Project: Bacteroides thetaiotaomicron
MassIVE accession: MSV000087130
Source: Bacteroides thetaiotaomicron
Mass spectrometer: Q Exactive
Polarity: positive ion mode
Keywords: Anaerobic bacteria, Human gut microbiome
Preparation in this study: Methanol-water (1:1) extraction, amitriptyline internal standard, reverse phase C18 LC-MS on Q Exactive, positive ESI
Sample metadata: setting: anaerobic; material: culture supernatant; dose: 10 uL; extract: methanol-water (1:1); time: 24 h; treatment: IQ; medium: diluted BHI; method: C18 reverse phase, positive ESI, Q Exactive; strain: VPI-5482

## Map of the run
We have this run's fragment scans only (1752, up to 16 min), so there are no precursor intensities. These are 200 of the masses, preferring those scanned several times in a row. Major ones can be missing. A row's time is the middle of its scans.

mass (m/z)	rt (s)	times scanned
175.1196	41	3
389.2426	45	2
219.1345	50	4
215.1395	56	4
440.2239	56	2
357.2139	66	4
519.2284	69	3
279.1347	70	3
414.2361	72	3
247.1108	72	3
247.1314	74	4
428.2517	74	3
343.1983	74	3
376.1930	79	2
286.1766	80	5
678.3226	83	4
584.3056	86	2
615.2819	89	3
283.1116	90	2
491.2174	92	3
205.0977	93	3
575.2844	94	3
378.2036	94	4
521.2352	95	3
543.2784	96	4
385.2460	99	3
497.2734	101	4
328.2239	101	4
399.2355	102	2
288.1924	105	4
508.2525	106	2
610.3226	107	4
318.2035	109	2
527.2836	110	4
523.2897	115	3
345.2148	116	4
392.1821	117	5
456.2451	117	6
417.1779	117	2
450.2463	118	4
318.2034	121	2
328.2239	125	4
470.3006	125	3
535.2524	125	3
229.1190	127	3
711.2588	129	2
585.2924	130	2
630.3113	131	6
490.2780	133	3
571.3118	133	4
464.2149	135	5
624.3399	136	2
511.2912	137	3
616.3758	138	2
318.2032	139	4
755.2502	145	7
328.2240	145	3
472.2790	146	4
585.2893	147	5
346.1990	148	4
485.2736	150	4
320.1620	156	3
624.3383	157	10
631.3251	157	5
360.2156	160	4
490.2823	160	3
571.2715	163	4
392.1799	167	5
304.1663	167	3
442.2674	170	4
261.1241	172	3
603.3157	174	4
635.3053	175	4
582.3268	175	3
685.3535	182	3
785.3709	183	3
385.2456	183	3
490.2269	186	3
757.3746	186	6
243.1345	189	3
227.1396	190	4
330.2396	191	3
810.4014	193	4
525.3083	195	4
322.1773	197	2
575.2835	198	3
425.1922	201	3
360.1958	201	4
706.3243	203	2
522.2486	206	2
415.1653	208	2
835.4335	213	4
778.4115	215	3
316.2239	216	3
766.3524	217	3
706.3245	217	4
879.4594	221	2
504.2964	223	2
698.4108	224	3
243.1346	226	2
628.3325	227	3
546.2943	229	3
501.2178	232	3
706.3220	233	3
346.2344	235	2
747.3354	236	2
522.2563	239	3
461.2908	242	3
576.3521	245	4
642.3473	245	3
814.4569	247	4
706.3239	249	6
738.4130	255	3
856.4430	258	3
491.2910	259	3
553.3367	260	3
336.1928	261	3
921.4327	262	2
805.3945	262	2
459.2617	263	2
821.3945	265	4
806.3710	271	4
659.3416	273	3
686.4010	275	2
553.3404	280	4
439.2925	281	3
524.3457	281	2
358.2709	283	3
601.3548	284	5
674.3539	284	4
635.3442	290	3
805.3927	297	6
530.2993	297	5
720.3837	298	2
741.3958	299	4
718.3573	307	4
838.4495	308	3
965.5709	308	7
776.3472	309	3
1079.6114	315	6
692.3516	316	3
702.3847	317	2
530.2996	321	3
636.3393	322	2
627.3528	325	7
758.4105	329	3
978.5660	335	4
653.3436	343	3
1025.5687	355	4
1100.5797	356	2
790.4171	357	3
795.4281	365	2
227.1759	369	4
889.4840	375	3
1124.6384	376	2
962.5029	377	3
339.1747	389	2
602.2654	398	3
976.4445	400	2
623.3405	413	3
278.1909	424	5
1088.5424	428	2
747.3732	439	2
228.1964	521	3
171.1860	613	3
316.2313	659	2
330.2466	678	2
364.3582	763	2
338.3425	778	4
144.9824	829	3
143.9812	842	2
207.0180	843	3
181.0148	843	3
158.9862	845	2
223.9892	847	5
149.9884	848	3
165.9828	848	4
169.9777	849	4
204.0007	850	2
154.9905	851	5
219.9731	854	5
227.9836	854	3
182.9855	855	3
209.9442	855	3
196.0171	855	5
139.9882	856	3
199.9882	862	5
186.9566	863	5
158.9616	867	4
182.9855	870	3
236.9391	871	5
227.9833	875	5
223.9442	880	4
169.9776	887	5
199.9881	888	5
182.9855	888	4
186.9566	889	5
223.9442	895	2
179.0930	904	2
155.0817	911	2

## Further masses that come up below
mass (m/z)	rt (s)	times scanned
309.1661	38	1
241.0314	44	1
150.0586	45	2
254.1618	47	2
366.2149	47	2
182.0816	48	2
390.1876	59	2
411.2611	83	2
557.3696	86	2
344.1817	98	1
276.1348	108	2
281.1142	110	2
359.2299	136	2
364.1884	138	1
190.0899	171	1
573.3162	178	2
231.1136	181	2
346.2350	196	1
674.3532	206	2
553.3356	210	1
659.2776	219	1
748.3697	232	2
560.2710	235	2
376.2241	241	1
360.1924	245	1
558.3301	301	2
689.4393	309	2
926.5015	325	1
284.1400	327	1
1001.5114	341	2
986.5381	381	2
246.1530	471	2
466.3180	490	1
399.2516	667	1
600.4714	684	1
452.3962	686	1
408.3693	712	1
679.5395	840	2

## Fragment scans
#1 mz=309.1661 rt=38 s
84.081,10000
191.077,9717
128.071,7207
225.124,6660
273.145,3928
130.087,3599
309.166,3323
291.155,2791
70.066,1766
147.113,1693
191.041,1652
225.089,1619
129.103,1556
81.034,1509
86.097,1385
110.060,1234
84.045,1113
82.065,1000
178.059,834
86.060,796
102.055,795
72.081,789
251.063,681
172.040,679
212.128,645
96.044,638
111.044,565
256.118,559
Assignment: Likely fructosyl-lysine, NC(CCCCNCC(=O)C(O)C(O)C(O)CO)C(=O)O (C12H24N2O7, [M+H]+). Estimated probability 0.78.
Peaks: 309.166 C12H25N2O7+ precursor; 291.155 C12H23N2O6+; 273.145 C12H21N2O5+; 256.118 C12H18NO5+; 225.124 C11H17N2O3+; 212.128 C11H18NO3+; 147.113 C6H15N2O2+ (*NCCCCC(N)C(=O)O); 130.087 C6H12NO2+ (*CCCCC(N)C(=O)O); 129.103 C6H13N2O+; 128.071 C6H10NO2+; 111.044 C6H7O2+; 110.060 C6H8NO+; 102.055 C4H8NO2+ (*CCC(N)C(=O)O); 96.044 C5H6NO+; 86.097 C5H12N+; 86.060 C4H8NO+; 84.081 C5H10N+; 84.045 C4H6NO+; 82.065 C5H8N+; 81.034 C5H5O+; 72.081 C4H10N+; 70.066 C4H8N+
Candidates for C12H24N2O7 [M+H]+, with the chance of each: fructosyl-lysine, NC(CCCCNCC(=O)C(O)C(O)C(O)CO)C(=O)O: 0.78; not listed: 0.22

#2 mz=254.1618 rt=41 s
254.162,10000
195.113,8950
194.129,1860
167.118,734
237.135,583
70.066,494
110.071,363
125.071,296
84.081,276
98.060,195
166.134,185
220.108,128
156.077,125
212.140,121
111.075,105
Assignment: [M+H]+ of C11H19N5O2; a weak lead is Verpacamide A, NC(N)=NCCCC1NC(=O)C2CCCN2C1=O or something close to it. Estimated probability 0.60.
Peaks: 254.162 C11H20N5O2+ precursor; 237.135 C11H17N4O2+; 195.113 C10H15N2O2+; 194.129 C10H16N3O+; 167.118 C9H15N2O+; 110.071 C5H8N3+; 70.066 C4H8N+

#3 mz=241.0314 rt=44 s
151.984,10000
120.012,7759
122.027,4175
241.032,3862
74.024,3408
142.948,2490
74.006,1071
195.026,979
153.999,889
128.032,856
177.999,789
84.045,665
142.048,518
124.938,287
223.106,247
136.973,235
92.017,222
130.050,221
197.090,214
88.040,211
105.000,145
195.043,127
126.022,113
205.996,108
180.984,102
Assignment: [M+H]+ of Cystine (C6H12N2O4S2); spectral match. NC(CSSCC(N)C(=O)O)C(=O)O.
Peaks: 241.032 C6H13N2O4S2+ precursor; 195.026 C5H11N2O2S2+; 177.999 C5H8NO2S2+; 153.999 C3H8NO2S2+; 151.984 C3H6NO2S2+; 136.973 C3H5O2S2+; 122.027 C3H8NO2S+; 120.012 C3H6NO2S+; 105.000 C3H5O2S+; 92.017 C2H6NOS+; 88.040 C3H6NO2+; 74.024 C2H4NO2+; 74.006 C2H4NS+

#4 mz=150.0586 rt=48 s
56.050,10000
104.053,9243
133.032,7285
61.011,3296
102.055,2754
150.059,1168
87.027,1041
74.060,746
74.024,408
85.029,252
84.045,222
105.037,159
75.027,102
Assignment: [M+H]+ of Methionine (C5H11NO2S); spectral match. CSCCC(N)C(=O)O.
Peaks: 150.059 C5H12NO2S+ precursor; 133.032 C5H9O2S+; 105.037 C4H9OS+; 104.053 C4H10NS+; 102.055 C4H8NO2+; 87.027 C4H7S+; 85.029 C4H5O2+; 84.045 C4H6NO+; 74.060 C3H8NO+; 74.024 C2H4NO2+; 61.011 C2H5S+; 56.050 C3H6N+

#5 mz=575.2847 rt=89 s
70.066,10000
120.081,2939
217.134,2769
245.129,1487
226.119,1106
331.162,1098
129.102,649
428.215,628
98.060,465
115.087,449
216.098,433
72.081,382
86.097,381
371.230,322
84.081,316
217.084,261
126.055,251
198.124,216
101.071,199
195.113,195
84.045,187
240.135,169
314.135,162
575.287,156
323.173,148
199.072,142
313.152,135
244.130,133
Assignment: [M+H]+ of C27H38N6O8; probably NC(=O)CCC(NC(=O)C1CCCN1C(=O)C1CCCN1C(=O)C(N)Cc1ccccc1)C(=O)NC(CO)C(=O)O or a near isomer. Estimated probability 0.73.
Peaks: 575.287 C27H39N6O8+ precursor; 428.215 C18H30N5O7+; 331.162 C13H23N4O6+; 245.129 C14H17N2O2+; 226.119 C10H16N3O3+; 217.134 C13H17N2O+; 216.098 C8H14N3O4+; 129.102 C6H13N2O+; 120.081 C8H10N+; 115.087 C5H11N2O+; 98.060 C5H8NO+; 70.066 C4H8N+

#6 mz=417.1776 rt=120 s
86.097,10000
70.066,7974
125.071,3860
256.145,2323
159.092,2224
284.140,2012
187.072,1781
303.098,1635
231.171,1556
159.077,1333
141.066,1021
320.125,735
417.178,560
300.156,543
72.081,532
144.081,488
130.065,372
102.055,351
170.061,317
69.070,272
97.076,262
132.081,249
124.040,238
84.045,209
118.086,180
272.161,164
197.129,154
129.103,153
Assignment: [M+H]+ of C20H24N4O6; probably O=C(O)CC(NC(=O)C(Cc1c[nH]c2ccccc12)NC(=O)C1CCCN1)C(=O)O or a near isomer. Estimated probability 0.73. Likely class: Peptidomimetics.
Peaks: 417.178 C20H25N4O6+ precursor; 320.125 C15H18N3O5+; 303.098 C15H15N2O5+; 284.140 C16H18N3O2+; 256.145 C15H18N3O+; 187.072 C7H11N2O4+; 159.092 C10H11N2+; 159.077 C6H11N2O3+; 144.081 C10H10N+; 141.066 C6H9N2O2+; 125.071 C6H9N2O+; 86.097 C5H12N+; 72.081 C4H10N+; 70.066 C4H8N+

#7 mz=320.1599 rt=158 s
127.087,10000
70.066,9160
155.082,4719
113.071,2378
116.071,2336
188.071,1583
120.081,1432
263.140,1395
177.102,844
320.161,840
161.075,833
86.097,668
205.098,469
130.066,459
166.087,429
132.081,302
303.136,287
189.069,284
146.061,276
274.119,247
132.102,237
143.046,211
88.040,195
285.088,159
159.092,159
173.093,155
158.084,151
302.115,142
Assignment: [M+H]+ of C16H21N3O4; a weak lead is Gly-Phe-Pro, NCC(=O)NC(Cc1ccccc1)C(=O)N1CCCC1C(=O)O or something close to it. Estimated probability 0.52.
Peaks: 320.161 C16H22N3O4+ precursor; 263.140 C14H19N2O3+; 205.098 C11H13N2O2+; 188.071 C11H10NO2+; 177.102 C10H13N2O+; 166.087 C9H12NO2+; 155.082 C7H11N2O2+; 130.066 C9H8N+; 127.087 C6H11N2O+; 120.081 C8H10N+; 116.071 C5H10NO2+; 113.071 C5H9N2O+; 86.097 C5H12N+; 70.066 C4H8N+
Candidates for C16H21N3O4 [M+H]+, with the chance of each: Gly-Phe-Pro, NCC(=O)NC(Cc1ccccc1)C(=O)N1CCCC1C(=O)O: 0.34; Gly-Pro-Phe, NCC(=O)N1CCCC1C(=O)NC(Cc1ccccc1)C(=O)O: 0.15; not listed: 0.51

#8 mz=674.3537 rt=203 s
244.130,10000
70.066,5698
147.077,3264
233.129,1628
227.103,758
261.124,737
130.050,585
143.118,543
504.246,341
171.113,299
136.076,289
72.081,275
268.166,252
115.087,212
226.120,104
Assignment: [M+H]+ of C32H47N7O9; a weak lead is CC(N)C(=O)NC(C(=O)N1CCCC1C(=O)NC(Cc1ccc(O)cc1)C(=O)N1CCCC1C(=O)NC(CCC(N)=O)C(=O)O)C(C)C or something close to it. Estimated probability 0.56.
Peaks: 261.124 C14H17N2O3+; 244.130 C10H18N3O4+; 233.129 C13H17N2O2+; 227.103 C10H15N2O4+; 147.077 C5H11N2O3+; 143.118 C7H15N2O+; 130.050 C5H8NO3+; 70.066 C4H8N+

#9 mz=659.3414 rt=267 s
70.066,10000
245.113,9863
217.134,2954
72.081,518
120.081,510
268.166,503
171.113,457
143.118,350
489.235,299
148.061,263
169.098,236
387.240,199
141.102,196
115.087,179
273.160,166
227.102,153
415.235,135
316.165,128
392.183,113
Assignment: [M+H]+ of C32H46N6O9; probably CC(NC(=O)C(N)C(C)C)C(=O)N1CCCC1C(=O)NC(Cc1ccccc1)C(=O)N1CCCC1C(=O)NC(CCC(=O)O)C(=O)O or a near isomer. Estimated probability 0.74.
Peaks: 268.166 C13H22N3O3+; 245.113 C10H17N2O5+; 217.134 C13H17N2O+; 171.113 C8H15N2O2+; 120.081 C8H10N+; 72.081 C4H10N+; 70.066 C4H8N+

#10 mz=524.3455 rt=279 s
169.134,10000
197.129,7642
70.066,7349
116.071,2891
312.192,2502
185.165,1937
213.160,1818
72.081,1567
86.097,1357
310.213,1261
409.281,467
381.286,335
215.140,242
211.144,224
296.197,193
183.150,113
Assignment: [M+H]+ of C26H45N5O6; a weak lead is CC(C)CC(NC(=O)C(N)C(C)C)C(=O)N1CCCC1C(=O)NC(C(=O)N1CCCC1C(=O)O)C(C)C or something close to it. Estimated probability 0.61.
Peaks: 409.281 C21H37N4O4+; 312.192 C15H26N3O4+; 310.213 C16H28N3O3+; 213.160 C11H21N2O2+; 197.129 C10H17N2O2+; 185.165 C10H21N2O+; 169.134 C9H17N2O+; 116.071 C5H10NO2+; 86.097 C5H12N+; 72.081 C4H10N+; 70.066 C4H8N+

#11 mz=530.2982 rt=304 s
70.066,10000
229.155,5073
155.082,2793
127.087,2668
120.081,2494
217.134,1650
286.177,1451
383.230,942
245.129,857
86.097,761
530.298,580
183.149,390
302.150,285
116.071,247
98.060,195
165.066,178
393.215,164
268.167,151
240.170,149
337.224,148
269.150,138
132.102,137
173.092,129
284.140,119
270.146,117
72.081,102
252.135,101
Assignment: [M+H]+ of C27H39N5O6; a weak lead is CCC(C)C(NC(=O)C1CCCN1C(=O)CNC(=O)C1CCCN1C(=O)C(N)Cc1ccccc1)C(=O)O or something close to it. Estimated probability 0.53.
Peaks: 530.298 C27H40N5O6+ precursor; 383.230 C18H31N4O5+; 286.177 C13H24N3O4+; 245.129 C14H17N2O2+; 229.155 C11H21N2O3+; 217.134 C13H17N2O+; 155.082 C7H11N2O2+; 127.087 C6H11N2O+; 120.081 C8H10N+; 86.097 C5H12N+; 70.066 C4H8N+
Candidates for C27H39N5O6 [M+H]+, with the chance of each: CCC(C)C(NC(=O)C1CCCN1C(=O)CNC(=O)C1CCCN1C(=O)C(N)Cc1ccccc1)C(=O)O: 0.40; CC(C)CC(NC(=O)C1CCCN1C(=O)CNC(=O)C1CCCN1C(=O)C(N)Cc1ccccc1)C(=O)O (in silico): 0.04; not listed: 0.56

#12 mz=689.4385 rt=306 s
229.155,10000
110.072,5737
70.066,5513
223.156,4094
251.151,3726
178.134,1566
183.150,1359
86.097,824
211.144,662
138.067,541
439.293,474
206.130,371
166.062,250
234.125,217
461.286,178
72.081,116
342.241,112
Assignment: [M+H]+ of C34H56N8O7; a weak lead is CC(C)CC(NC(=O)C1CCCN1C(=O)C(CC(C)C)NC(=O)C1CCCN1C(=O)C(CC(C)C)NC(=O)C(N)Cc1cnc[nH]1)C(=O)O or something close to it. Estimated probability 0.51.
Peaks: 251.151 C12H19N4O2+; 229.155 C11H21N2O3+; 223.156 C11H19N4O+; 211.144 C11H19N2O2+; 183.150 C10H19N2O+; 178.134 C10H16N3+; 138.067 C6H8N3O+; 110.072 C5H8N3+; 86.097 C5H12N+; 70.066 C4H8N+
Candidates for C34H56N8O7 [M+H]+, with the chance of each: CC(C)CC(NC(=O)C1CCCN1C(=O)C(CC(C)C)NC(=O)C1CCCN1C(=O)C(CC(C)C)NC(=O)C(N)Cc1cnc[nH]1)C(=O)O: 0.31; CC(C)CC(N)C(=O)NC(Cc1cnc[nH]1)C(=O)NC(CC(C)C)C(=O)N1CCCC1C(=O)NC(CC(C)C)C(=O)N1CCCC1C(=O)O: 0.04; not listed: 0.65

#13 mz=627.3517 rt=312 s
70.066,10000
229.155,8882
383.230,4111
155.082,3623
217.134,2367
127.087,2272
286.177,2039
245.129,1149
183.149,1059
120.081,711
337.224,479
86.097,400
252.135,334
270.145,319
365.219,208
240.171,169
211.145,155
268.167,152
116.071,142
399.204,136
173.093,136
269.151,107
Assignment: [M+H]+ of C32H46N6O7; probably Isoleucine, L-prolyl-phenylalanyl-prolylglycyl-prolyl-, CCC(C)C(NC(=O)C1CCCN1C(=O)CNC(=O)C1CCCN1C(=O)C(Cc1ccccc1)NC(=O)C1CCCN1)C(=O)O or a near isomer. Estimated probability 0.74.
Peaks: 383.230 C18H31N4O5+; 337.224 C17H29N4O3+; 286.177 C13H24N3O4+; 245.129 C14H17N2O2+; 229.155 C11H21N2O3+; 217.134 C13H17N2O+; 183.149 C10H19N2O+; 155.082 C7H11N2O2+; 127.087 C6H11N2O+; 120.081 C8H10N+; 86.097 C5H12N+; 70.066 C4H8N+

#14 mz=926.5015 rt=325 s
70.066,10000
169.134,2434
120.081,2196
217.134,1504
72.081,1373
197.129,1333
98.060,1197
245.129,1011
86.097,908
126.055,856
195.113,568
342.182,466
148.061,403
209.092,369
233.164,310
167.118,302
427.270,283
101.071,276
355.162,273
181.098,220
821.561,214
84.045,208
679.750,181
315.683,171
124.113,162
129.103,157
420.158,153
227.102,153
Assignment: [M+H]+ of C45H67N9O12; a weak lead is CCC(C)C(NC(=O)C(Cc1ccccc1)NC(=O)C1CCCN1C(=O)C1CCCN1C(=O)C(N)C(C)C)C(=O)NC(CCC(N)=O)C(=O)N1CCCC1C(=O)NC(CCC(=O)O)C(=O)O or something close to it. Estimated probability 0.52.
Peaks: 342.182 C19H24N3O3+; 245.129 C14H17N2O2+; 217.134 C13H17N2O+; 197.129 C10H17N2O2+; 195.113 C10H15N2O2+; 169.134 C9H17N2O+; 148.061 C5H10NO4+; 126.055 C6H8NO2+; 120.081 C8H10N+; 98.060 C5H8NO+; 86.097 C5H12N+; 72.081 C4H10N+; 70.066 C4H8N+
Candidates for C45H67N9O12 [M+H]+, with the chance of each: CCC(C)C(NC(=O)C(Cc1ccccc1)NC(=O)C1CCCN1C(=O)C1CCCN1C(=O)C(N)C(C)C)C(=O)NC(CCC(N)=O)C(=O)N1CCCC1C(=O)NC(CCC(=O)O)C(=O)O: 0.15; CC(C)CC(NC(=O)C(Cc1ccccc1)NC(=O)C1CCCN1C(=O)C1CCCN1C(=O)C(N)C(C)C)C(=O)NC(CCC(N)=O)C(=O)N1CCCC1C(=O)NC(CCC(=O)O)C(=O)O (in silico): 0.04; not listed: 0.81

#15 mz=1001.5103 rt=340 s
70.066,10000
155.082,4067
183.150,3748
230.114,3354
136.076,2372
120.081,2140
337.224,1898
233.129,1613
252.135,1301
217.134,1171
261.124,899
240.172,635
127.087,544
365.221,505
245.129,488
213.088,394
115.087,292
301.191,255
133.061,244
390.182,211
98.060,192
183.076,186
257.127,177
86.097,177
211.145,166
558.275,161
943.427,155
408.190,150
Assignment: [M+H]+ of C50H68N10O12; a weak lead is CCC(C)C(NC(=O)C1CCCN1C(=O)CNC(=O)C1CCCN1C(=O)C(Cc1ccccc1)NC(=O)C1CCCN1C(=O)C(N)Cc1ccc(O)cc1)C(=O)N1CCCC1C(=O)NC(CC(N)=O)C(=O)O or something close to it. Estimated probability 0.51.
Peaks: 365.221 C19H25N8+; 337.224 C17H29N4O3+; 261.124 C14H17N2O3+; 252.135 C12H18N3O3+; 245.129 C14H17N2O2+; 240.172 C12H22N3O2+; 233.129 C13H17N2O2+; 230.114 C9H16N3O4+; 217.134 C13H17N2O+; 183.150 C10H19N2O+; 155.082 C7H11N2O2+; 136.076 C8H10NO+; 127.087 C6H11N2O+; 120.081 C8H10N+; 70.066 C4H8N+
Candidates for C50H68N10O12 [M+H]+, with the chance of each: CCC(C)C(NC(=O)C1CCCN1C(=O)CNC(=O)C1CCCN1C(=O)C(Cc1ccccc1)NC(=O)C1CCCN1C(=O)C(N)Cc1ccc(O)cc1)C(=O)N1CCCC1C(=O)NC(CC(N)=O)C(=O)O: 0.41; not listed: 0.59

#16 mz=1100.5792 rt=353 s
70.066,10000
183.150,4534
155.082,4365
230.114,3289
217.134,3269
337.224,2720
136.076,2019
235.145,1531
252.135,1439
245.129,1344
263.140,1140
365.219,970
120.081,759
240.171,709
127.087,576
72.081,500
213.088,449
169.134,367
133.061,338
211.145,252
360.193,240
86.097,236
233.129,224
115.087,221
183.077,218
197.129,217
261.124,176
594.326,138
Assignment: [M+H]+ of C55H77N11O13; a weak lead is CCC(C)C(NC(=O)C1CCCN1C(=O)CNC(=O)C1CCCN1C(=O)C(Cc1ccccc1)NC(=O)C1CCCN1C(=O)C(Cc1ccc(O)cc1)NC(=O)C(N)C(C)C)C(=O)N1CCCC1C(=O)NC(CC(N)=O)C(=O)O or something close to it. Estimated probability 0.56. Likely class: Carboxylic acids and derivatives.
Peaks: 337.224 C17H29N4O3+; 263.140 C14H19N2O3+; 252.135 C12H18N3O3+; 245.129 C14H17N2O2+; 240.171 C12H22N3O2+; 235.145 C13H19N2O2+; 230.114 C9H16N3O4+; 217.134 C13H17N2O+; 213.088 C9H13N2O4+; 183.150 C10H19N2O+; 155.082 C7H11N2O2+; 136.076 C8H10NO+; 127.087 C6H11N2O+; 120.081 C8H10N+; 72.081 C4H10N+; 70.066 C4H8N+

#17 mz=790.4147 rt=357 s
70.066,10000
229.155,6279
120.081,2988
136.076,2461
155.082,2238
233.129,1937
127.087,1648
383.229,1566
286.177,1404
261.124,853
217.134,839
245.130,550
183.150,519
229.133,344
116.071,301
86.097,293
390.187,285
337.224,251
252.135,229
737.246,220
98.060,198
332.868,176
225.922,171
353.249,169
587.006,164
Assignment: [M+H]+ of C41H55N7O9; a weak lead is CCC(C)C(NC(=O)C1CCCN1C(=O)CNC(=O)C1CCCN1C(=O)C(Cc1ccccc1)NC(=O)C1CCCN1C(=O)C(N)Cc1ccc(O)cc1)C(=O)O or something close to it. Estimated probability 0.70.
Peaks: 286.177 C13H24N3O4+; 261.124 C14H17N2O3+; 245.130 C14H17N2O2+; 233.129 C13H17N2O2+; 229.155 C11H21N2O3+; 217.134 C13H17N2O+; 183.150 C10H19N2O+; 155.082 C7H11N2O2+; 136.076 C8H10NO+; 127.087 C6H11N2O+; 120.081 C8H10N+; 70.066 C4H8N+

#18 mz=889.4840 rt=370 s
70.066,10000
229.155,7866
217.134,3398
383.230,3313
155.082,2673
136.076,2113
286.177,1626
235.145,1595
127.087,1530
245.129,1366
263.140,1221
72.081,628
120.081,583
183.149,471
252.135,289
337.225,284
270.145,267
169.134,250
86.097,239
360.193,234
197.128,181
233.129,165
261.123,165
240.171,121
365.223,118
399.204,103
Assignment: [M+H]+ of C46H64N8O10; a weak lead is CCC(C)C(NC(=O)C1CCCN1C(=O)CNC(=O)C1CCCN1C(=O)C(Cc1ccccc1)NC(=O)C1CCCN1C(=O)C(Cc1ccc(O)cc1)NC(=O)C(N)C(C)C)C(=O)O or something close to it. Estimated probability 0.52. Likely class: Carboxylic acids and derivatives.
Peaks: 286.177 C13H24N3O4+; 263.140 C14H19N2O3+; 245.129 C14H17N2O2+; 235.145 C13H19N2O2+; 229.155 C11H21N2O3+; 217.134 C13H17N2O+; 183.149 C10H19N2O+; 155.082 C7H11N2O2+; 136.076 C8H10NO+; 127.087 C6H11N2O+; 120.081 C8H10N+; 72.081 C4H10N+; 70.066 C4H8N+
Candidates for C46H64N8O10 [M+H]+, with the chance of each: CCC(C)C(NC(=O)C1CCCN1C(=O)CNC(=O)C1CCCN1C(=O)C(Cc1ccccc1)NC(=O)C1CCCN1C(=O)C(Cc1ccc(O)cc1)NC(=O)C(N)C(C)C)C(=O)O: 0.23; CCC(C)C(NC(=O)C1CCCN1C(=O)CNC(=O)C1CCCN1C(=O)C(Cc1ccccc1)NC(=O)C1CCCN1C(=O)C(NC(=O)C(N)Cc1ccc(O)cc1)C(C)C)C(=O)O (in silico): 0.03; not listed: 0.74

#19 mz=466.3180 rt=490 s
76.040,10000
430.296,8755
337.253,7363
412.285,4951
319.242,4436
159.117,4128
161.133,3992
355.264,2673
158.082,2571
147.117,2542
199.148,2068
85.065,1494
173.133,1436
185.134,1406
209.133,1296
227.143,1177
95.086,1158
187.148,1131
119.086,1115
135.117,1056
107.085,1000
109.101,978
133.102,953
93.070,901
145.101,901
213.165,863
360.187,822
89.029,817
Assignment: [M+H]+ of C26H43NO6; best candidate, uncertain: glycohyocholic acid, CC(CCC(=O)NCC(=O)O)C1CCC2C3C(O)C(O)C4CC(O)CCC4(C)C3CCC12C. Estimated probability 0.68. Likely class: Steroids and steroid derivatives.
Peaks: 430.296 C26H40NO4+; 412.285 C26H38NO3+; 355.264 C24H35O2+; 337.253 C24H33O+; 319.242 C24H31+; 227.143 C16H19O+; 209.133 C16H17+; 199.148 C15H19+; 187.148 C14H19+; 185.134 C14H17+; 173.133 C13H17+; 161.133 C12H17+; 159.117 C12H15+; 158.082 C7H12NO3+; 147.117 C11H15+; 145.101 C11H13+; 135.117 C10H15+; 133.102 C10H13+; 119.086 C9H11+; 109.101 C8H13+; 107.085 C8H11+; 95.086 C7H11+; 93.070 C7H9+; 85.065 C5H9O+; 76.040 C2H6NO2+
Candidates for C26H43NO6 [M+H]+, with the chance of each: glycohyocholic acid, CC(CCC(=O)NCC(=O)O)C1CCC2C3C(O)C(O)C4CC(O)CCC4(C)C3CCC12C: 0.68; not listed: 0.32

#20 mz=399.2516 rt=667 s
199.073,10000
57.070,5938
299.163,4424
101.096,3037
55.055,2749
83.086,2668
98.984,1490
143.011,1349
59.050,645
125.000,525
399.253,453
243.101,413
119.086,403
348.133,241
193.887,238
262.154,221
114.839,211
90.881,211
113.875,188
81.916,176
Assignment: Best structure, with high confidence: Tri(butoxyethyl)phosphate, CCCCOCCOP(=O)(OCCOCCCC)OCCOCCCC (C18H39O7P, [M+H]+). Estimated probability 0.97.
Peaks: 399.253 C18H40O7P+ precursor; 299.163 C12H28O6P+ (*OP(=O)(OCCOCCCC)OCCOCCCC); 199.073 C6H16O5P+; 143.011 C2H8O5P+; 125.000 C2H6O4P+; 119.086 C9H11+; 101.096 C6H13O+ (*CCOCCCC); 98.984 H4O4P+; 83.086 C6H11+; 59.050 C3H7O+; 57.070 C4H9+ (*CCCC); 55.055 C4H7+
Candidates for C18H39O7P [M+H]+, with the chance of each: Tri(butoxyethyl)phosphate, CCCCOCCOP(=O)(OCCOCCCC)OCCOCCCC: 0.97; not listed: 0.03

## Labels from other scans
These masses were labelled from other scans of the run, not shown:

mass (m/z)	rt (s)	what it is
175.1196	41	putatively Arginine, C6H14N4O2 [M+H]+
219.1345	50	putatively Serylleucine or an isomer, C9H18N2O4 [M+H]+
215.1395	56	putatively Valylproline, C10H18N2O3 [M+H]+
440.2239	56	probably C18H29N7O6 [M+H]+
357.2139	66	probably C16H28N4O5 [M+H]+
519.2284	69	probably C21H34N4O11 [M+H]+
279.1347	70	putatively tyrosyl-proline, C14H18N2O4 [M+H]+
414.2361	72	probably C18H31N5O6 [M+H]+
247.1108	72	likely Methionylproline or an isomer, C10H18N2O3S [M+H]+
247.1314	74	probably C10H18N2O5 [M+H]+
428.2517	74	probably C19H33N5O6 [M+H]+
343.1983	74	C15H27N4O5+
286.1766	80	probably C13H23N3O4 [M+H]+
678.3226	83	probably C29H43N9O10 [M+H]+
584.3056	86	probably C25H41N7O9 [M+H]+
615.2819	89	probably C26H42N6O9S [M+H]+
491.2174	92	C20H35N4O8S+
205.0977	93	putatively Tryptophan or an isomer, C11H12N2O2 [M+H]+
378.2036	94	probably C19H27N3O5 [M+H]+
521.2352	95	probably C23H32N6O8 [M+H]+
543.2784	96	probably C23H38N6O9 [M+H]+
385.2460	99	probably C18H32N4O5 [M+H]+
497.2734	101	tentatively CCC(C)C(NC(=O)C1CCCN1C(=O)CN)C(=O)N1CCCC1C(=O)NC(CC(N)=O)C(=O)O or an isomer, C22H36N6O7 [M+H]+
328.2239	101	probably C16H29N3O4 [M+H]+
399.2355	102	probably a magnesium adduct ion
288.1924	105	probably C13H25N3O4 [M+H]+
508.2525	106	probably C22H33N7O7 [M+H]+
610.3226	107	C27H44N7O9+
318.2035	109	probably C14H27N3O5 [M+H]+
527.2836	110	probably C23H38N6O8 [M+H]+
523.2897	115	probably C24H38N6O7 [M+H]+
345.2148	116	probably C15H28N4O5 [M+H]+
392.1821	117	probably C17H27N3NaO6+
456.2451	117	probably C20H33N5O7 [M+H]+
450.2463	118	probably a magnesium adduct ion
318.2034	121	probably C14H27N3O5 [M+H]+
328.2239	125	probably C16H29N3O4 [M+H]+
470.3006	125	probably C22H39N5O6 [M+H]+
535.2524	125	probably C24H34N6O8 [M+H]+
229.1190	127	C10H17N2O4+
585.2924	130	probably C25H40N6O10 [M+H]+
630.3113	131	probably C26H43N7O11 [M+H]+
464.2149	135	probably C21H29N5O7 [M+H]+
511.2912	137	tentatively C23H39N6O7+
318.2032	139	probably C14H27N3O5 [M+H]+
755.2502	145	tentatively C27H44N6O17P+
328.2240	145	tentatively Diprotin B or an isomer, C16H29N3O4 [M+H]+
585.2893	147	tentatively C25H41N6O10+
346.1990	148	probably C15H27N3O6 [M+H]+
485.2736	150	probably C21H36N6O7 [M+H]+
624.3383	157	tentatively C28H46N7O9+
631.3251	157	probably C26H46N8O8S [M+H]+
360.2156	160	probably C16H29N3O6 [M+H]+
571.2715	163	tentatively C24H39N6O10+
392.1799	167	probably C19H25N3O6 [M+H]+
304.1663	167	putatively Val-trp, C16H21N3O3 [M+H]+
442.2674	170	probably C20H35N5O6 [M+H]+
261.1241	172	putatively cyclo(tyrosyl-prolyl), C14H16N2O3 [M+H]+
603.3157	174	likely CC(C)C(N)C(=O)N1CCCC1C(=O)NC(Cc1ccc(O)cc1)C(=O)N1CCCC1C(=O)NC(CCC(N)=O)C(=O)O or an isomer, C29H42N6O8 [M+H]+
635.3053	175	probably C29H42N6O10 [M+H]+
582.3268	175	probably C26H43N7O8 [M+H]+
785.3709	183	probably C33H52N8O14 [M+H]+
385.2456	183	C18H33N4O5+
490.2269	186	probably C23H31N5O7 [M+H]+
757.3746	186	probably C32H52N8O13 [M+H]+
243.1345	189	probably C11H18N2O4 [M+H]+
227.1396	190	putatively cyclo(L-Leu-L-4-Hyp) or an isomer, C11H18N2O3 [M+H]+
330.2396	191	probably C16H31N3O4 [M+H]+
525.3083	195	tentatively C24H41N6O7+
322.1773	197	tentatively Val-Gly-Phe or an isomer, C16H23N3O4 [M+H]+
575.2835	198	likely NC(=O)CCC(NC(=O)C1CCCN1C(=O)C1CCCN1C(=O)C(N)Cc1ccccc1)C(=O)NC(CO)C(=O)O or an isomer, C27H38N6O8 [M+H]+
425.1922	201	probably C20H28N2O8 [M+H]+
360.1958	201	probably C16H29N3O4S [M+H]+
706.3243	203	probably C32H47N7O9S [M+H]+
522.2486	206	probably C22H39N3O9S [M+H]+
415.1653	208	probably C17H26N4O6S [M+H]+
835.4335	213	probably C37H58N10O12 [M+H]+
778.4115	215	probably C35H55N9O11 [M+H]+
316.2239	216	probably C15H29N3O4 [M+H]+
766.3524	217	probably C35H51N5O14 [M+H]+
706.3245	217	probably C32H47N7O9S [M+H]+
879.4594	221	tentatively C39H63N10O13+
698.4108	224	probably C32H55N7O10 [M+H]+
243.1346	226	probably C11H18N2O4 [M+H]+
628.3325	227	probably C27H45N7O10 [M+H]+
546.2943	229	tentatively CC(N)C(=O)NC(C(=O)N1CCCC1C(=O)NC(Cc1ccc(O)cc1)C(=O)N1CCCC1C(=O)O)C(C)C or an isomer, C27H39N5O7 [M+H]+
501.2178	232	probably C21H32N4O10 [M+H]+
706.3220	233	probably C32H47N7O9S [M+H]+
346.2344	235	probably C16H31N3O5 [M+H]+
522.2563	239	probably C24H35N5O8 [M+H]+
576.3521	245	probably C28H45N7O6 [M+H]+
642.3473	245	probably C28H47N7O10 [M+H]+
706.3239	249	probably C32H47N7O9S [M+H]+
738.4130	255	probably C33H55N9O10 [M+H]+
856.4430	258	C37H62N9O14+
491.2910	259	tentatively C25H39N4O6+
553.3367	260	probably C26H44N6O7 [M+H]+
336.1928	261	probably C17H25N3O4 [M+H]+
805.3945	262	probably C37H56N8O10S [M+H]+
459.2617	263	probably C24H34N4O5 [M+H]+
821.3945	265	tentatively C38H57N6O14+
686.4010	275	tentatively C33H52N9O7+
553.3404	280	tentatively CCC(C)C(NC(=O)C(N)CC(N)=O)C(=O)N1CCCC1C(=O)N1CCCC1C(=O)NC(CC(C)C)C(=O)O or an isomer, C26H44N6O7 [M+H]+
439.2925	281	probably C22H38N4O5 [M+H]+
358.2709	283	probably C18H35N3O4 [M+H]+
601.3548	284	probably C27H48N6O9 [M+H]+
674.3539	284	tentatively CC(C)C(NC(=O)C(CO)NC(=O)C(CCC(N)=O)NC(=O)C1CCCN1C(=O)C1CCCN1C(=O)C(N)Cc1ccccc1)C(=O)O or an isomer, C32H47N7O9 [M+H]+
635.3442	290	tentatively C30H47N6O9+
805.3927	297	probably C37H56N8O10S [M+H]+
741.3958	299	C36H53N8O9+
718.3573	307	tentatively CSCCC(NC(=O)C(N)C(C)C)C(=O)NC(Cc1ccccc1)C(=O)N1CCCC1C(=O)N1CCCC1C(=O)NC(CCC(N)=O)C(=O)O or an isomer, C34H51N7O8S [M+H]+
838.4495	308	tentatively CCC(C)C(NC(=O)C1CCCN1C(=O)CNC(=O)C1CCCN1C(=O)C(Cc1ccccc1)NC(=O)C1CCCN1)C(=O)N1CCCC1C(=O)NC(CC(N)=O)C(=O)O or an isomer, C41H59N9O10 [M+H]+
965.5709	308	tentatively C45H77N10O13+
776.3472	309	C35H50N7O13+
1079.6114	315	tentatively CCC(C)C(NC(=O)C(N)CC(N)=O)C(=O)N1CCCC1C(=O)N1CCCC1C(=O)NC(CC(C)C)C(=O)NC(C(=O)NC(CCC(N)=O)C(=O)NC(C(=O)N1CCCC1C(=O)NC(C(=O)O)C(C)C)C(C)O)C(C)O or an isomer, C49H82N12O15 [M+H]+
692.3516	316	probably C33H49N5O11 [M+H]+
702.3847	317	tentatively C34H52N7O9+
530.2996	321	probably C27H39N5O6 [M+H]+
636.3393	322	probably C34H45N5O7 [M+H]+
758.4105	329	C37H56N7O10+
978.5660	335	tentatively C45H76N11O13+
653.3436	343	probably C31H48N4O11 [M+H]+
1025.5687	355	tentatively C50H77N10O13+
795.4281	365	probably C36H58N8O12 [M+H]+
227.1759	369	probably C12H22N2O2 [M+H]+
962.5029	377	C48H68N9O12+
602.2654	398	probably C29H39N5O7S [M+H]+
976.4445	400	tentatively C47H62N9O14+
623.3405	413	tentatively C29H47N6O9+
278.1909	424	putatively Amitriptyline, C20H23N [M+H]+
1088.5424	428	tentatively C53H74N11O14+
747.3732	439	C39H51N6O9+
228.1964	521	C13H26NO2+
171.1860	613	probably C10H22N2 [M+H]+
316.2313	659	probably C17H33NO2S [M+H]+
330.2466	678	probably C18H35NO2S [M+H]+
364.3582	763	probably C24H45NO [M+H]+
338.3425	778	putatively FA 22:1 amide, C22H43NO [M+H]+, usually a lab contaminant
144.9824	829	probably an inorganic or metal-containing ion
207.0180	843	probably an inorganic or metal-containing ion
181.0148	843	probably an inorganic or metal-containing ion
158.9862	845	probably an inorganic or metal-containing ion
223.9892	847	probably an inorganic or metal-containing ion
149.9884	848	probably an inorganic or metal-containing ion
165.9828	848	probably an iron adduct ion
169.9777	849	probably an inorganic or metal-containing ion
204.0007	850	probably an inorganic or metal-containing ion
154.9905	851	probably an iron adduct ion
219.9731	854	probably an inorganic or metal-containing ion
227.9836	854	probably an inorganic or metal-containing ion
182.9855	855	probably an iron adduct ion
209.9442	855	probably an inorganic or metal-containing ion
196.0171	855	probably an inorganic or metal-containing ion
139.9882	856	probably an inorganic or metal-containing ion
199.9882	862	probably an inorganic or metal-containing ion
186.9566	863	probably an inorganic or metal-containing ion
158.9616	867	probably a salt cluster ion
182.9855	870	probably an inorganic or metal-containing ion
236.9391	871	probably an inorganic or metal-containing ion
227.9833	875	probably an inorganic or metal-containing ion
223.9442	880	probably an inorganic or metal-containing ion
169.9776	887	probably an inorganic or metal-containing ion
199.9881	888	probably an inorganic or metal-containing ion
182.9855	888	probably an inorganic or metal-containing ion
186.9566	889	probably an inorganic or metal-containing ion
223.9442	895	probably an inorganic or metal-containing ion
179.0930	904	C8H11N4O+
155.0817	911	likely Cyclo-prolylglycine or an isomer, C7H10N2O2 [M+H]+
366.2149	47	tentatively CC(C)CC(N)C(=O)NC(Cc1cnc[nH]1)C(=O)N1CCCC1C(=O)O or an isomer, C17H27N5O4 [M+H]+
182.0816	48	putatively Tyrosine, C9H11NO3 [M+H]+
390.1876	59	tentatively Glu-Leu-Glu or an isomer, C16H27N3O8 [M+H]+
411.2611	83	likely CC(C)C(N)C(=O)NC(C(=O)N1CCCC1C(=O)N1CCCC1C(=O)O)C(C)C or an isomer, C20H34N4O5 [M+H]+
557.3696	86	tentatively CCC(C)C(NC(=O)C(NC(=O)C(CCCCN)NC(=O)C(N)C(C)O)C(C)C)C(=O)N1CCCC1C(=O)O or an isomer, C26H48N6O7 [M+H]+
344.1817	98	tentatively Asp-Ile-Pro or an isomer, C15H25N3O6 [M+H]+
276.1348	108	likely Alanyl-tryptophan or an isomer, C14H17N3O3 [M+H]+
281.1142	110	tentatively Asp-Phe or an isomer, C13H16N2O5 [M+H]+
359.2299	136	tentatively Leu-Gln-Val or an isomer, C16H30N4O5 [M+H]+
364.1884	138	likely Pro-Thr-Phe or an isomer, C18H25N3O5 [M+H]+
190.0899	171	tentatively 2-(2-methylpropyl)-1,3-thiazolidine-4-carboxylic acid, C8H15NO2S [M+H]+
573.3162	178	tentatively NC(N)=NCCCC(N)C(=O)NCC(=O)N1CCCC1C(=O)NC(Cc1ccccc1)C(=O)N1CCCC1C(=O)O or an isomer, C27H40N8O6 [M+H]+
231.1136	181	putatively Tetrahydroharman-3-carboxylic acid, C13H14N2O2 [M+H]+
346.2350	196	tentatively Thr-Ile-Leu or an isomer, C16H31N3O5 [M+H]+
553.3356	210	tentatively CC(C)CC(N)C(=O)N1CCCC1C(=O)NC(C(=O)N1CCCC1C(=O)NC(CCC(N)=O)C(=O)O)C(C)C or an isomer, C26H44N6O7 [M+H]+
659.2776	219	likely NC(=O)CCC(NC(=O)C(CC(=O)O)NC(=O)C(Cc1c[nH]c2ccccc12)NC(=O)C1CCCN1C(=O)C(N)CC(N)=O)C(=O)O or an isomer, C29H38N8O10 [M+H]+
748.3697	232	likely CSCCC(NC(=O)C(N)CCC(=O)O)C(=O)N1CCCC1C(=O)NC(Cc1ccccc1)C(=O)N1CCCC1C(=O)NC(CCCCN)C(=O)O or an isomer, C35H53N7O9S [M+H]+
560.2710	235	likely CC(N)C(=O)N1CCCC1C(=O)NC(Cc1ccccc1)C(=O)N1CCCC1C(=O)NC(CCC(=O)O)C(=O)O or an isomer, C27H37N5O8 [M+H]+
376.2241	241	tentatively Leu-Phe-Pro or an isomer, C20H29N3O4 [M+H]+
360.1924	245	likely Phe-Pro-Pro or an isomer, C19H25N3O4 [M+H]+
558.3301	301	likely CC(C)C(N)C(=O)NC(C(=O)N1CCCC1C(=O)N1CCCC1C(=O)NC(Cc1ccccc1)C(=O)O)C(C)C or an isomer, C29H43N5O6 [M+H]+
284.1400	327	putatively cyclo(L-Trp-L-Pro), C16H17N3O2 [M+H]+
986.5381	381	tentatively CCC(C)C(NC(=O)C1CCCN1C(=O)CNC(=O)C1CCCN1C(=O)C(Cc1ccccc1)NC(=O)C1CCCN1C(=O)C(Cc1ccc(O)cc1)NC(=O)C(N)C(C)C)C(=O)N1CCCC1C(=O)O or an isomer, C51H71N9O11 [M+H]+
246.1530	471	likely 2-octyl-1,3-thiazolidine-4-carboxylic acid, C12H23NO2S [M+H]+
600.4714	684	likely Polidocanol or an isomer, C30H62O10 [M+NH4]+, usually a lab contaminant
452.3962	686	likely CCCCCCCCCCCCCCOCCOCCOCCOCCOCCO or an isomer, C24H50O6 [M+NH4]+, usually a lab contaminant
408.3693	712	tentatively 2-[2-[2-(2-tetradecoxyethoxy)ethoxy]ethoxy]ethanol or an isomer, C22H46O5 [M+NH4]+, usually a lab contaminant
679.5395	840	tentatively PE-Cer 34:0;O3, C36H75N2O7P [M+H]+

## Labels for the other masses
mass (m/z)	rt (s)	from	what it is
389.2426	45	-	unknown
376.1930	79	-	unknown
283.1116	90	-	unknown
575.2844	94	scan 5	likely NC(=O)CCC(NC(=O)C1CCCN1C(=O)C1CCCN1C(=O)C(N)Cc1ccccc1)C(=O)NC(CO)C(=O)O or an isomer, C27H38N6O8 [M+H]+
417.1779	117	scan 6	likely O=C(O)CC(NC(=O)C(Cc1c[nH]c2ccccc12)NC(=O)C1CCCN1)C(=O)O or an isomer, C20H24N4O6 [M+H]+
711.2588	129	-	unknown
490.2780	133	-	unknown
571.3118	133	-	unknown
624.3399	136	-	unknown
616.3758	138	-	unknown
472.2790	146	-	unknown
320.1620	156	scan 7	tentatively Gly-Phe-Pro or an isomer, C16H21N3O4 [M+H]+
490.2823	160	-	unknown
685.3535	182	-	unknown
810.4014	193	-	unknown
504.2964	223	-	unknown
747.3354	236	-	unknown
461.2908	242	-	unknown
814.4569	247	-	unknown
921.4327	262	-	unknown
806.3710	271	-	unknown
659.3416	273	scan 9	likely CC(NC(=O)C(N)C(C)C)C(=O)N1CCCC1C(=O)NC(Cc1ccccc1)C(=O)N1CCCC1C(=O)NC(CCC(=O)O)C(=O)O or an isomer, C32H46N6O9 [M+H]+
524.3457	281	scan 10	tentatively CC(C)CC(NC(=O)C(N)C(C)C)C(=O)N1CCCC1C(=O)NC(C(=O)N1CCCC1C(=O)O)C(C)C or an isomer, C26H45N5O6 [M+H]+
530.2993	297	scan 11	tentatively CCC(C)C(NC(=O)C1CCCN1C(=O)CNC(=O)C1CCCN1C(=O)C(N)Cc1ccccc1)C(=O)O or an isomer, C27H39N5O6 [M+H]+
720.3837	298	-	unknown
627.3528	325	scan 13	likely Isoleucine, L-prolyl-phenylalanyl-prolylglycyl-prolyl- or an isomer, C32H46N6O7 [M+H]+
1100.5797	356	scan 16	tentatively CCC(C)C(NC(=O)C1CCCN1C(=O)CNC(=O)C1CCCN1C(=O)C(Cc1ccccc1)NC(=O)C1CCCN1C(=O)C(Cc1ccc(O)cc1)NC(=O)C(N)C(C)C)C(=O)N1CCCC1C(=O)NC(CC(N)=O)C(=O)O or an isomer, C55H77N11O13 [M+H]+
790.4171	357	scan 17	tentatively CCC(C)C(NC(=O)C1CCCN1C(=O)CNC(=O)C1CCCN1C(=O)C(Cc1ccccc1)NC(=O)C1CCCN1C(=O)C(N)Cc1ccc(O)cc1)C(=O)O or an isomer, C41H55N7O9 [M+H]+
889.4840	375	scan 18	tentatively CCC(C)C(NC(=O)C1CCCN1C(=O)CNC(=O)C1CCCN1C(=O)C(Cc1ccccc1)NC(=O)C1CCCN1C(=O)C(Cc1ccc(O)cc1)NC(=O)C(N)C(C)C)C(=O)O or an isomer, C46H64N8O10 [M+H]+
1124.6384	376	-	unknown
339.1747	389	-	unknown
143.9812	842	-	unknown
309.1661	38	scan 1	likely fructosyl-lysine, C12H24N2O7 [M+H]+
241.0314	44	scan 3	putatively Cystine, C6H12N2O4S2 [M+H]+
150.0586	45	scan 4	putatively Methionine, C5H11NO2S [M+H]+
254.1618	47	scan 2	tentatively Verpacamide A or an isomer, C11H19N5O2 [M+H]+
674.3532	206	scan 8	tentatively CC(N)C(=O)NC(C(=O)N1CCCC1C(=O)NC(Cc1ccc(O)cc1)C(=O)N1CCCC1C(=O)NC(CCC(N)=O)C(=O)O)C(C)C or an isomer, C32H47N7O9 [M+H]+
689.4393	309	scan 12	tentatively CC(C)CC(NC(=O)C1CCCN1C(=O)C(CC(C)C)NC(=O)C1CCCN1C(=O)C(CC(C)C)NC(=O)C(N)Cc1cnc[nH]1)C(=O)O or an isomer, C34H56N8O7 [M+H]+
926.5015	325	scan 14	tentatively CCC(C)C(NC(=O)C(Cc1ccccc1)NC(=O)C1CCCN1C(=O)C1CCCN1C(=O)C(N)C(C)C)C(=O)NC(CCC(N)=O)C(=O)N1CCCC1C(=O)NC(CCC(=O)O)C(=O)O or an isomer, C45H67N9O12 [M+H]+
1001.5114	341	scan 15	tentatively CCC(C)C(NC(=O)C1CCCN1C(=O)CNC(=O)C1CCCN1C(=O)C(Cc1ccccc1)NC(=O)C1CCCN1C(=O)C(N)Cc1ccc(O)cc1)C(=O)N1CCCC1C(=O)NC(CC(N)=O)C(=O)O or an isomer, C50H68N10O12 [M+H]+
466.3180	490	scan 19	tentatively glycohyocholic acid, C26H43NO6 [M+H]+
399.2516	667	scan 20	Tri(butoxyethyl)phosphate, C18H39O7P [M+H]+, usually a lab contaminant

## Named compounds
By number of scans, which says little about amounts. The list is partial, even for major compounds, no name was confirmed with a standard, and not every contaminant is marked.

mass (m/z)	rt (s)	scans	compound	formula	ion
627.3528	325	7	likely Isoleucine, L-prolyl-phenylalanyl-prolylglycyl-prolyl- or an isomer	C32H46N6O7	[M+H]+
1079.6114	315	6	tentatively CCC(C)C(NC(=O)C(N)CC(N)=O)C(=O)N1CCCC1C(=O)N1CCCC1C(=O)NC(CC(C)C)C(=O)NC(C(=O)NC(CCC(N)=O)C(=O)NC(C(=O)N1CCCC1C(=O)NC(C(=O)O)C(C)C)C(C)O)C(C)O or an isomer	C49H82N12O15	[M+H]+
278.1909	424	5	putatively Amitriptyline	C20H23N	[M+H]+
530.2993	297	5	tentatively CCC(C)C(NC(=O)C1CCCN1C(=O)CNC(=O)C1CCCN1C(=O)C(N)Cc1ccccc1)C(=O)O or an isomer	C27H39N5O6	[M+H]+
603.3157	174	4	likely CC(C)C(N)C(=O)N1CCCC1C(=O)NC(Cc1ccc(O)cc1)C(=O)N1CCCC1C(=O)NC(CCC(N)=O)C(=O)O or an isomer	C29H42N6O8	[M+H]+
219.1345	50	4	putatively Serylleucine or an isomer	C9H18N2O4	[M+H]+
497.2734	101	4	tentatively CCC(C)C(NC(=O)C1CCCN1C(=O)CN)C(=O)N1CCCC1C(=O)NC(CC(N)=O)C(=O)O or an isomer	C22H36N6O7	[M+H]+
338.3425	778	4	putatively FA 22:1 amide, usually a lab contaminant	C22H43NO	[M+H]+
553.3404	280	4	tentatively CCC(C)C(NC(=O)C(N)CC(N)=O)C(=O)N1CCCC1C(=O)N1CCCC1C(=O)NC(CC(C)C)C(=O)O or an isomer	C26H44N6O7	[M+H]+
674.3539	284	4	tentatively CC(C)C(NC(=O)C(CO)NC(=O)C(CCC(N)=O)NC(=O)C1CCCN1C(=O)C1CCCN1C(=O)C(N)Cc1ccccc1)C(=O)O or an isomer	C32H47N7O9	[M+H]+
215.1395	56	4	putatively Valylproline	C10H18N2O3	[M+H]+
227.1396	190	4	putatively cyclo(L-Leu-L-4-Hyp) or an isomer	C11H18N2O3	[M+H]+
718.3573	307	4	tentatively CSCCC(NC(=O)C(N)C(C)C)C(=O)NC(Cc1ccccc1)C(=O)N1CCCC1C(=O)N1CCCC1C(=O)NC(CCC(N)=O)C(=O)O or an isomer	C34H51N7O8S	[M+H]+
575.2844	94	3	likely NC(=O)CCC(NC(=O)C1CCCN1C(=O)C1CCCN1C(=O)C(N)Cc1ccccc1)C(=O)NC(CO)C(=O)O or an isomer	C27H38N6O8	[M+H]+
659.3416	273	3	likely CC(NC(=O)C(N)C(C)C)C(=O)N1CCCC1C(=O)NC(Cc1ccccc1)C(=O)N1CCCC1C(=O)NC(CCC(=O)O)C(=O)O or an isomer	C32H46N6O9	[M+H]+
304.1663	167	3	putatively Val-trp	C16H21N3O3	[M+H]+
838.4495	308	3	tentatively CCC(C)C(NC(=O)C1CCCN1C(=O)CNC(=O)C1CCCN1C(=O)C(Cc1ccccc1)NC(=O)C1CCCN1)C(=O)N1CCCC1C(=O)NC(CC(N)=O)C(=O)O or an isomer	C41H59N9O10	[M+H]+
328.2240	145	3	tentatively Diprotin B or an isomer	C16H29N3O4	[M+H]+
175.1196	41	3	putatively Arginine	C6H14N4O2	[M+H]+
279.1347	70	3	putatively tyrosyl-proline	C14H18N2O4	[M+H]+
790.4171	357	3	tentatively CCC(C)C(NC(=O)C1CCCN1C(=O)CNC(=O)C1CCCN1C(=O)C(Cc1ccccc1)NC(=O)C1CCCN1C(=O)C(N)Cc1ccc(O)cc1)C(=O)O or an isomer	C41H55N7O9	[M+H]+
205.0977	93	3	putatively Tryptophan or an isomer	C11H12N2O2	[M+H]+
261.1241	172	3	putatively cyclo(tyrosyl-prolyl)	C14H16N2O3	[M+H]+
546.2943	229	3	tentatively CC(N)C(=O)NC(C(=O)N1CCCC1C(=O)NC(Cc1ccc(O)cc1)C(=O)N1CCCC1C(=O)O)C(C)C or an isomer	C27H39N5O7	[M+H]+
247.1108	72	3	likely Methionylproline or an isomer	C10H18N2O3S	[M+H]+
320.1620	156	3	tentatively Gly-Phe-Pro or an isomer	C16H21N3O4	[M+H]+
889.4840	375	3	tentatively CCC(C)C(NC(=O)C1CCCN1C(=O)CNC(=O)C1CCCN1C(=O)C(Cc1ccccc1)NC(=O)C1CCCN1C(=O)C(Cc1ccc(O)cc1)NC(=O)C(N)C(C)C)C(=O)O or an isomer	C46H64N8O10	[M+H]+
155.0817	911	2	likely Cyclo-prolylglycine or an isomer	C7H10N2O2	[M+H]+
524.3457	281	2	tentatively CC(C)CC(NC(=O)C(N)C(C)C)C(=O)N1CCCC1C(=O)NC(C(=O)N1CCCC1C(=O)O)C(C)C or an isomer	C26H45N5O6	[M+H]+
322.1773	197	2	tentatively Val-Gly-Phe or an isomer	C16H23N3O4	[M+H]+
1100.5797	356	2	tentatively CCC(C)C(NC(=O)C1CCCN1C(=O)CNC(=O)C1CCCN1C(=O)C(Cc1ccccc1)NC(=O)C1CCCN1C(=O)C(Cc1ccc(O)cc1)NC(=O)C(N)C(C)C)C(=O)N1CCCC1C(=O)NC(CC(N)=O)C(=O)O or an isomer	C55H77N11O13	[M+H]+
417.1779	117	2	likely O=C(O)CC(NC(=O)C(Cc1c[nH]c2ccccc12)NC(=O)C1CCCN1)C(=O)O or an isomer	C20H24N4O6	[M+H]+
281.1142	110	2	tentatively Asp-Phe or an isomer	C13H16N2O5	[M+H]+
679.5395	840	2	tentatively PE-Cer 34:0;O3	C36H75N2O7P	[M+H]+
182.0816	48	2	putatively Tyrosine	C9H11NO3	[M+H]+
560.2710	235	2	likely CC(N)C(=O)N1CCCC1C(=O)NC(Cc1ccccc1)C(=O)N1CCCC1C(=O)NC(CCC(=O)O)C(=O)O or an isomer	C27H37N5O8	[M+H]+
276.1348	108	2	likely Alanyl-tryptophan or an isomer	C14H17N3O3	[M+H]+
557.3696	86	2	tentatively CCC(C)C(NC(=O)C(NC(=O)C(CCCCN)NC(=O)C(N)C(C)O)C(C)C)C(=O)N1CCCC1C(=O)O or an isomer	C26H48N6O7	[M+H]+
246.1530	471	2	likely 2-octyl-1,3-thiazolidine-4-carboxylic acid	C12H23NO2S	[M+H]+
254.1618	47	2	tentatively Verpacamide A or an isomer	C11H19N5O2	[M+H]+
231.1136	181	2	putatively Tetrahydroharman-3-carboxylic acid	C13H14N2O2	[M+H]+
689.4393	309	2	tentatively CC(C)CC(NC(=O)C1CCCN1C(=O)C(CC(C)C)NC(=O)C1CCCN1C(=O)C(CC(C)C)NC(=O)C(N)Cc1cnc[nH]1)C(=O)O or an isomer	C34H56N8O7	[M+H]+
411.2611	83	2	likely CC(C)C(N)C(=O)NC(C(=O)N1CCCC1C(=O)N1CCCC1C(=O)O)C(C)C or an isomer	C20H34N4O5	[M+H]+
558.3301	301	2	likely CC(C)C(N)C(=O)NC(C(=O)N1CCCC1C(=O)N1CCCC1C(=O)NC(Cc1ccccc1)C(=O)O)C(C)C or an isomer	C29H43N5O6	[M+H]+
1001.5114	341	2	tentatively CCC(C)C(NC(=O)C1CCCN1C(=O)CNC(=O)C1CCCN1C(=O)C(Cc1ccccc1)NC(=O)C1CCCN1C(=O)C(N)Cc1ccc(O)cc1)C(=O)N1CCCC1C(=O)NC(CC(N)=O)C(=O)O or an isomer	C50H68N10O12	[M+H]+
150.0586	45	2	putatively Methionine	C5H11NO2S	[M+H]+
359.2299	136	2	tentatively Leu-Gln-Val or an isomer	C16H30N4O5	[M+H]+
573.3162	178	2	tentatively NC(N)=NCCCC(N)C(=O)NCC(=O)N1CCCC1C(=O)NC(Cc1ccccc1)C(=O)N1CCCC1C(=O)O or an isomer	C27H40N8O6	[M+H]+
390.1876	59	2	tentatively Glu-Leu-Glu or an isomer	C16H27N3O8	[M+H]+
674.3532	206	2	tentatively CC(N)C(=O)NC(C(=O)N1CCCC1C(=O)NC(Cc1ccc(O)cc1)C(=O)N1CCCC1C(=O)NC(CCC(N)=O)C(=O)O)C(C)C or an isomer	C32H47N7O9	[M+H]+
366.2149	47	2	tentatively CC(C)CC(N)C(=O)NC(Cc1cnc[nH]1)C(=O)N1CCCC1C(=O)O or an isomer	C17H27N5O4	[M+H]+
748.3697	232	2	likely CSCCC(NC(=O)C(N)CCC(=O)O)C(=O)N1CCCC1C(=O)NC(Cc1ccccc1)C(=O)N1CCCC1C(=O)NC(CCCCN)C(=O)O or an isomer	C35H53N7O9S	[M+H]+
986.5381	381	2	tentatively CCC(C)C(NC(=O)C1CCCN1C(=O)CNC(=O)C1CCCN1C(=O)C(Cc1ccccc1)NC(=O)C1CCCN1C(=O)C(Cc1ccc(O)cc1)NC(=O)C(N)C(C)C)C(=O)N1CCCC1C(=O)O or an isomer	C51H71N9O11	[M+H]+
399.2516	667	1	Tri(butoxyethyl)phosphate, usually a lab contaminant	C18H39O7P	[M+H]+
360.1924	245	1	likely Phe-Pro-Pro or an isomer	C19H25N3O4	[M+H]+
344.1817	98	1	tentatively Asp-Ile-Pro or an isomer	C15H25N3O6	[M+H]+
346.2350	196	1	tentatively Thr-Ile-Leu or an isomer	C16H31N3O5	[M+H]+
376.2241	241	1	tentatively Leu-Phe-Pro or an isomer	C20H29N3O4	[M+H]+
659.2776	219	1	likely NC(=O)CCC(NC(=O)C(CC(=O)O)NC(=O)C(Cc1c[nH]c2ccccc12)NC(=O)C1CCCN1C(=O)C(N)CC(N)=O)C(=O)O or an isomer	C29H38N8O10	[M+H]+
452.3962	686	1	likely CCCCCCCCCCCCCCOCCOCCOCCOCCOCCO or an isomer, usually a lab contaminant	C24H50O6	[M+NH4]+
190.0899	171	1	tentatively 2-(2-methylpropyl)-1,3-thiazolidine-4-carboxylic acid	C8H15NO2S	[M+H]+
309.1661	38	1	likely fructosyl-lysine	C12H24N2O7	[M+H]+
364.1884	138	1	likely Pro-Thr-Phe or an isomer	C18H25N3O5	[M+H]+
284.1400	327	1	putatively cyclo(L-Trp-L-Pro)	C16H17N3O2	[M+H]+
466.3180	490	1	tentatively glycohyocholic acid	C26H43NO6	[M+H]+
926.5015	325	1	tentatively CCC(C)C(NC(=O)C(Cc1ccccc1)NC(=O)C1CCCN1C(=O)C1CCCN1C(=O)C(N)C(C)C)C(=O)NC(CCC(N)=O)C(=O)N1CCCC1C(=O)NC(CCC(=O)O)C(=O)O or an isomer	C45H67N9O12	[M+H]+
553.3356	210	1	tentatively CC(C)CC(N)C(=O)N1CCCC1C(=O)NC(C(=O)N1CCCC1C(=O)NC(CCC(N)=O)C(=O)O)C(C)C or an isomer	C26H44N6O7	[M+H]+
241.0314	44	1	putatively Cystine	C6H12N2O4S2	[M+H]+
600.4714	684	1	likely Polidocanol or an isomer, usually a lab contaminant	C30H62O10	[M+NH4]+
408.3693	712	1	tentatively 2-[2-[2-(2-tetradecoxyethoxy)ethoxy]ethoxy]ethanol or an isomer, usually a lab contaminant	C22H46O5	[M+NH4]+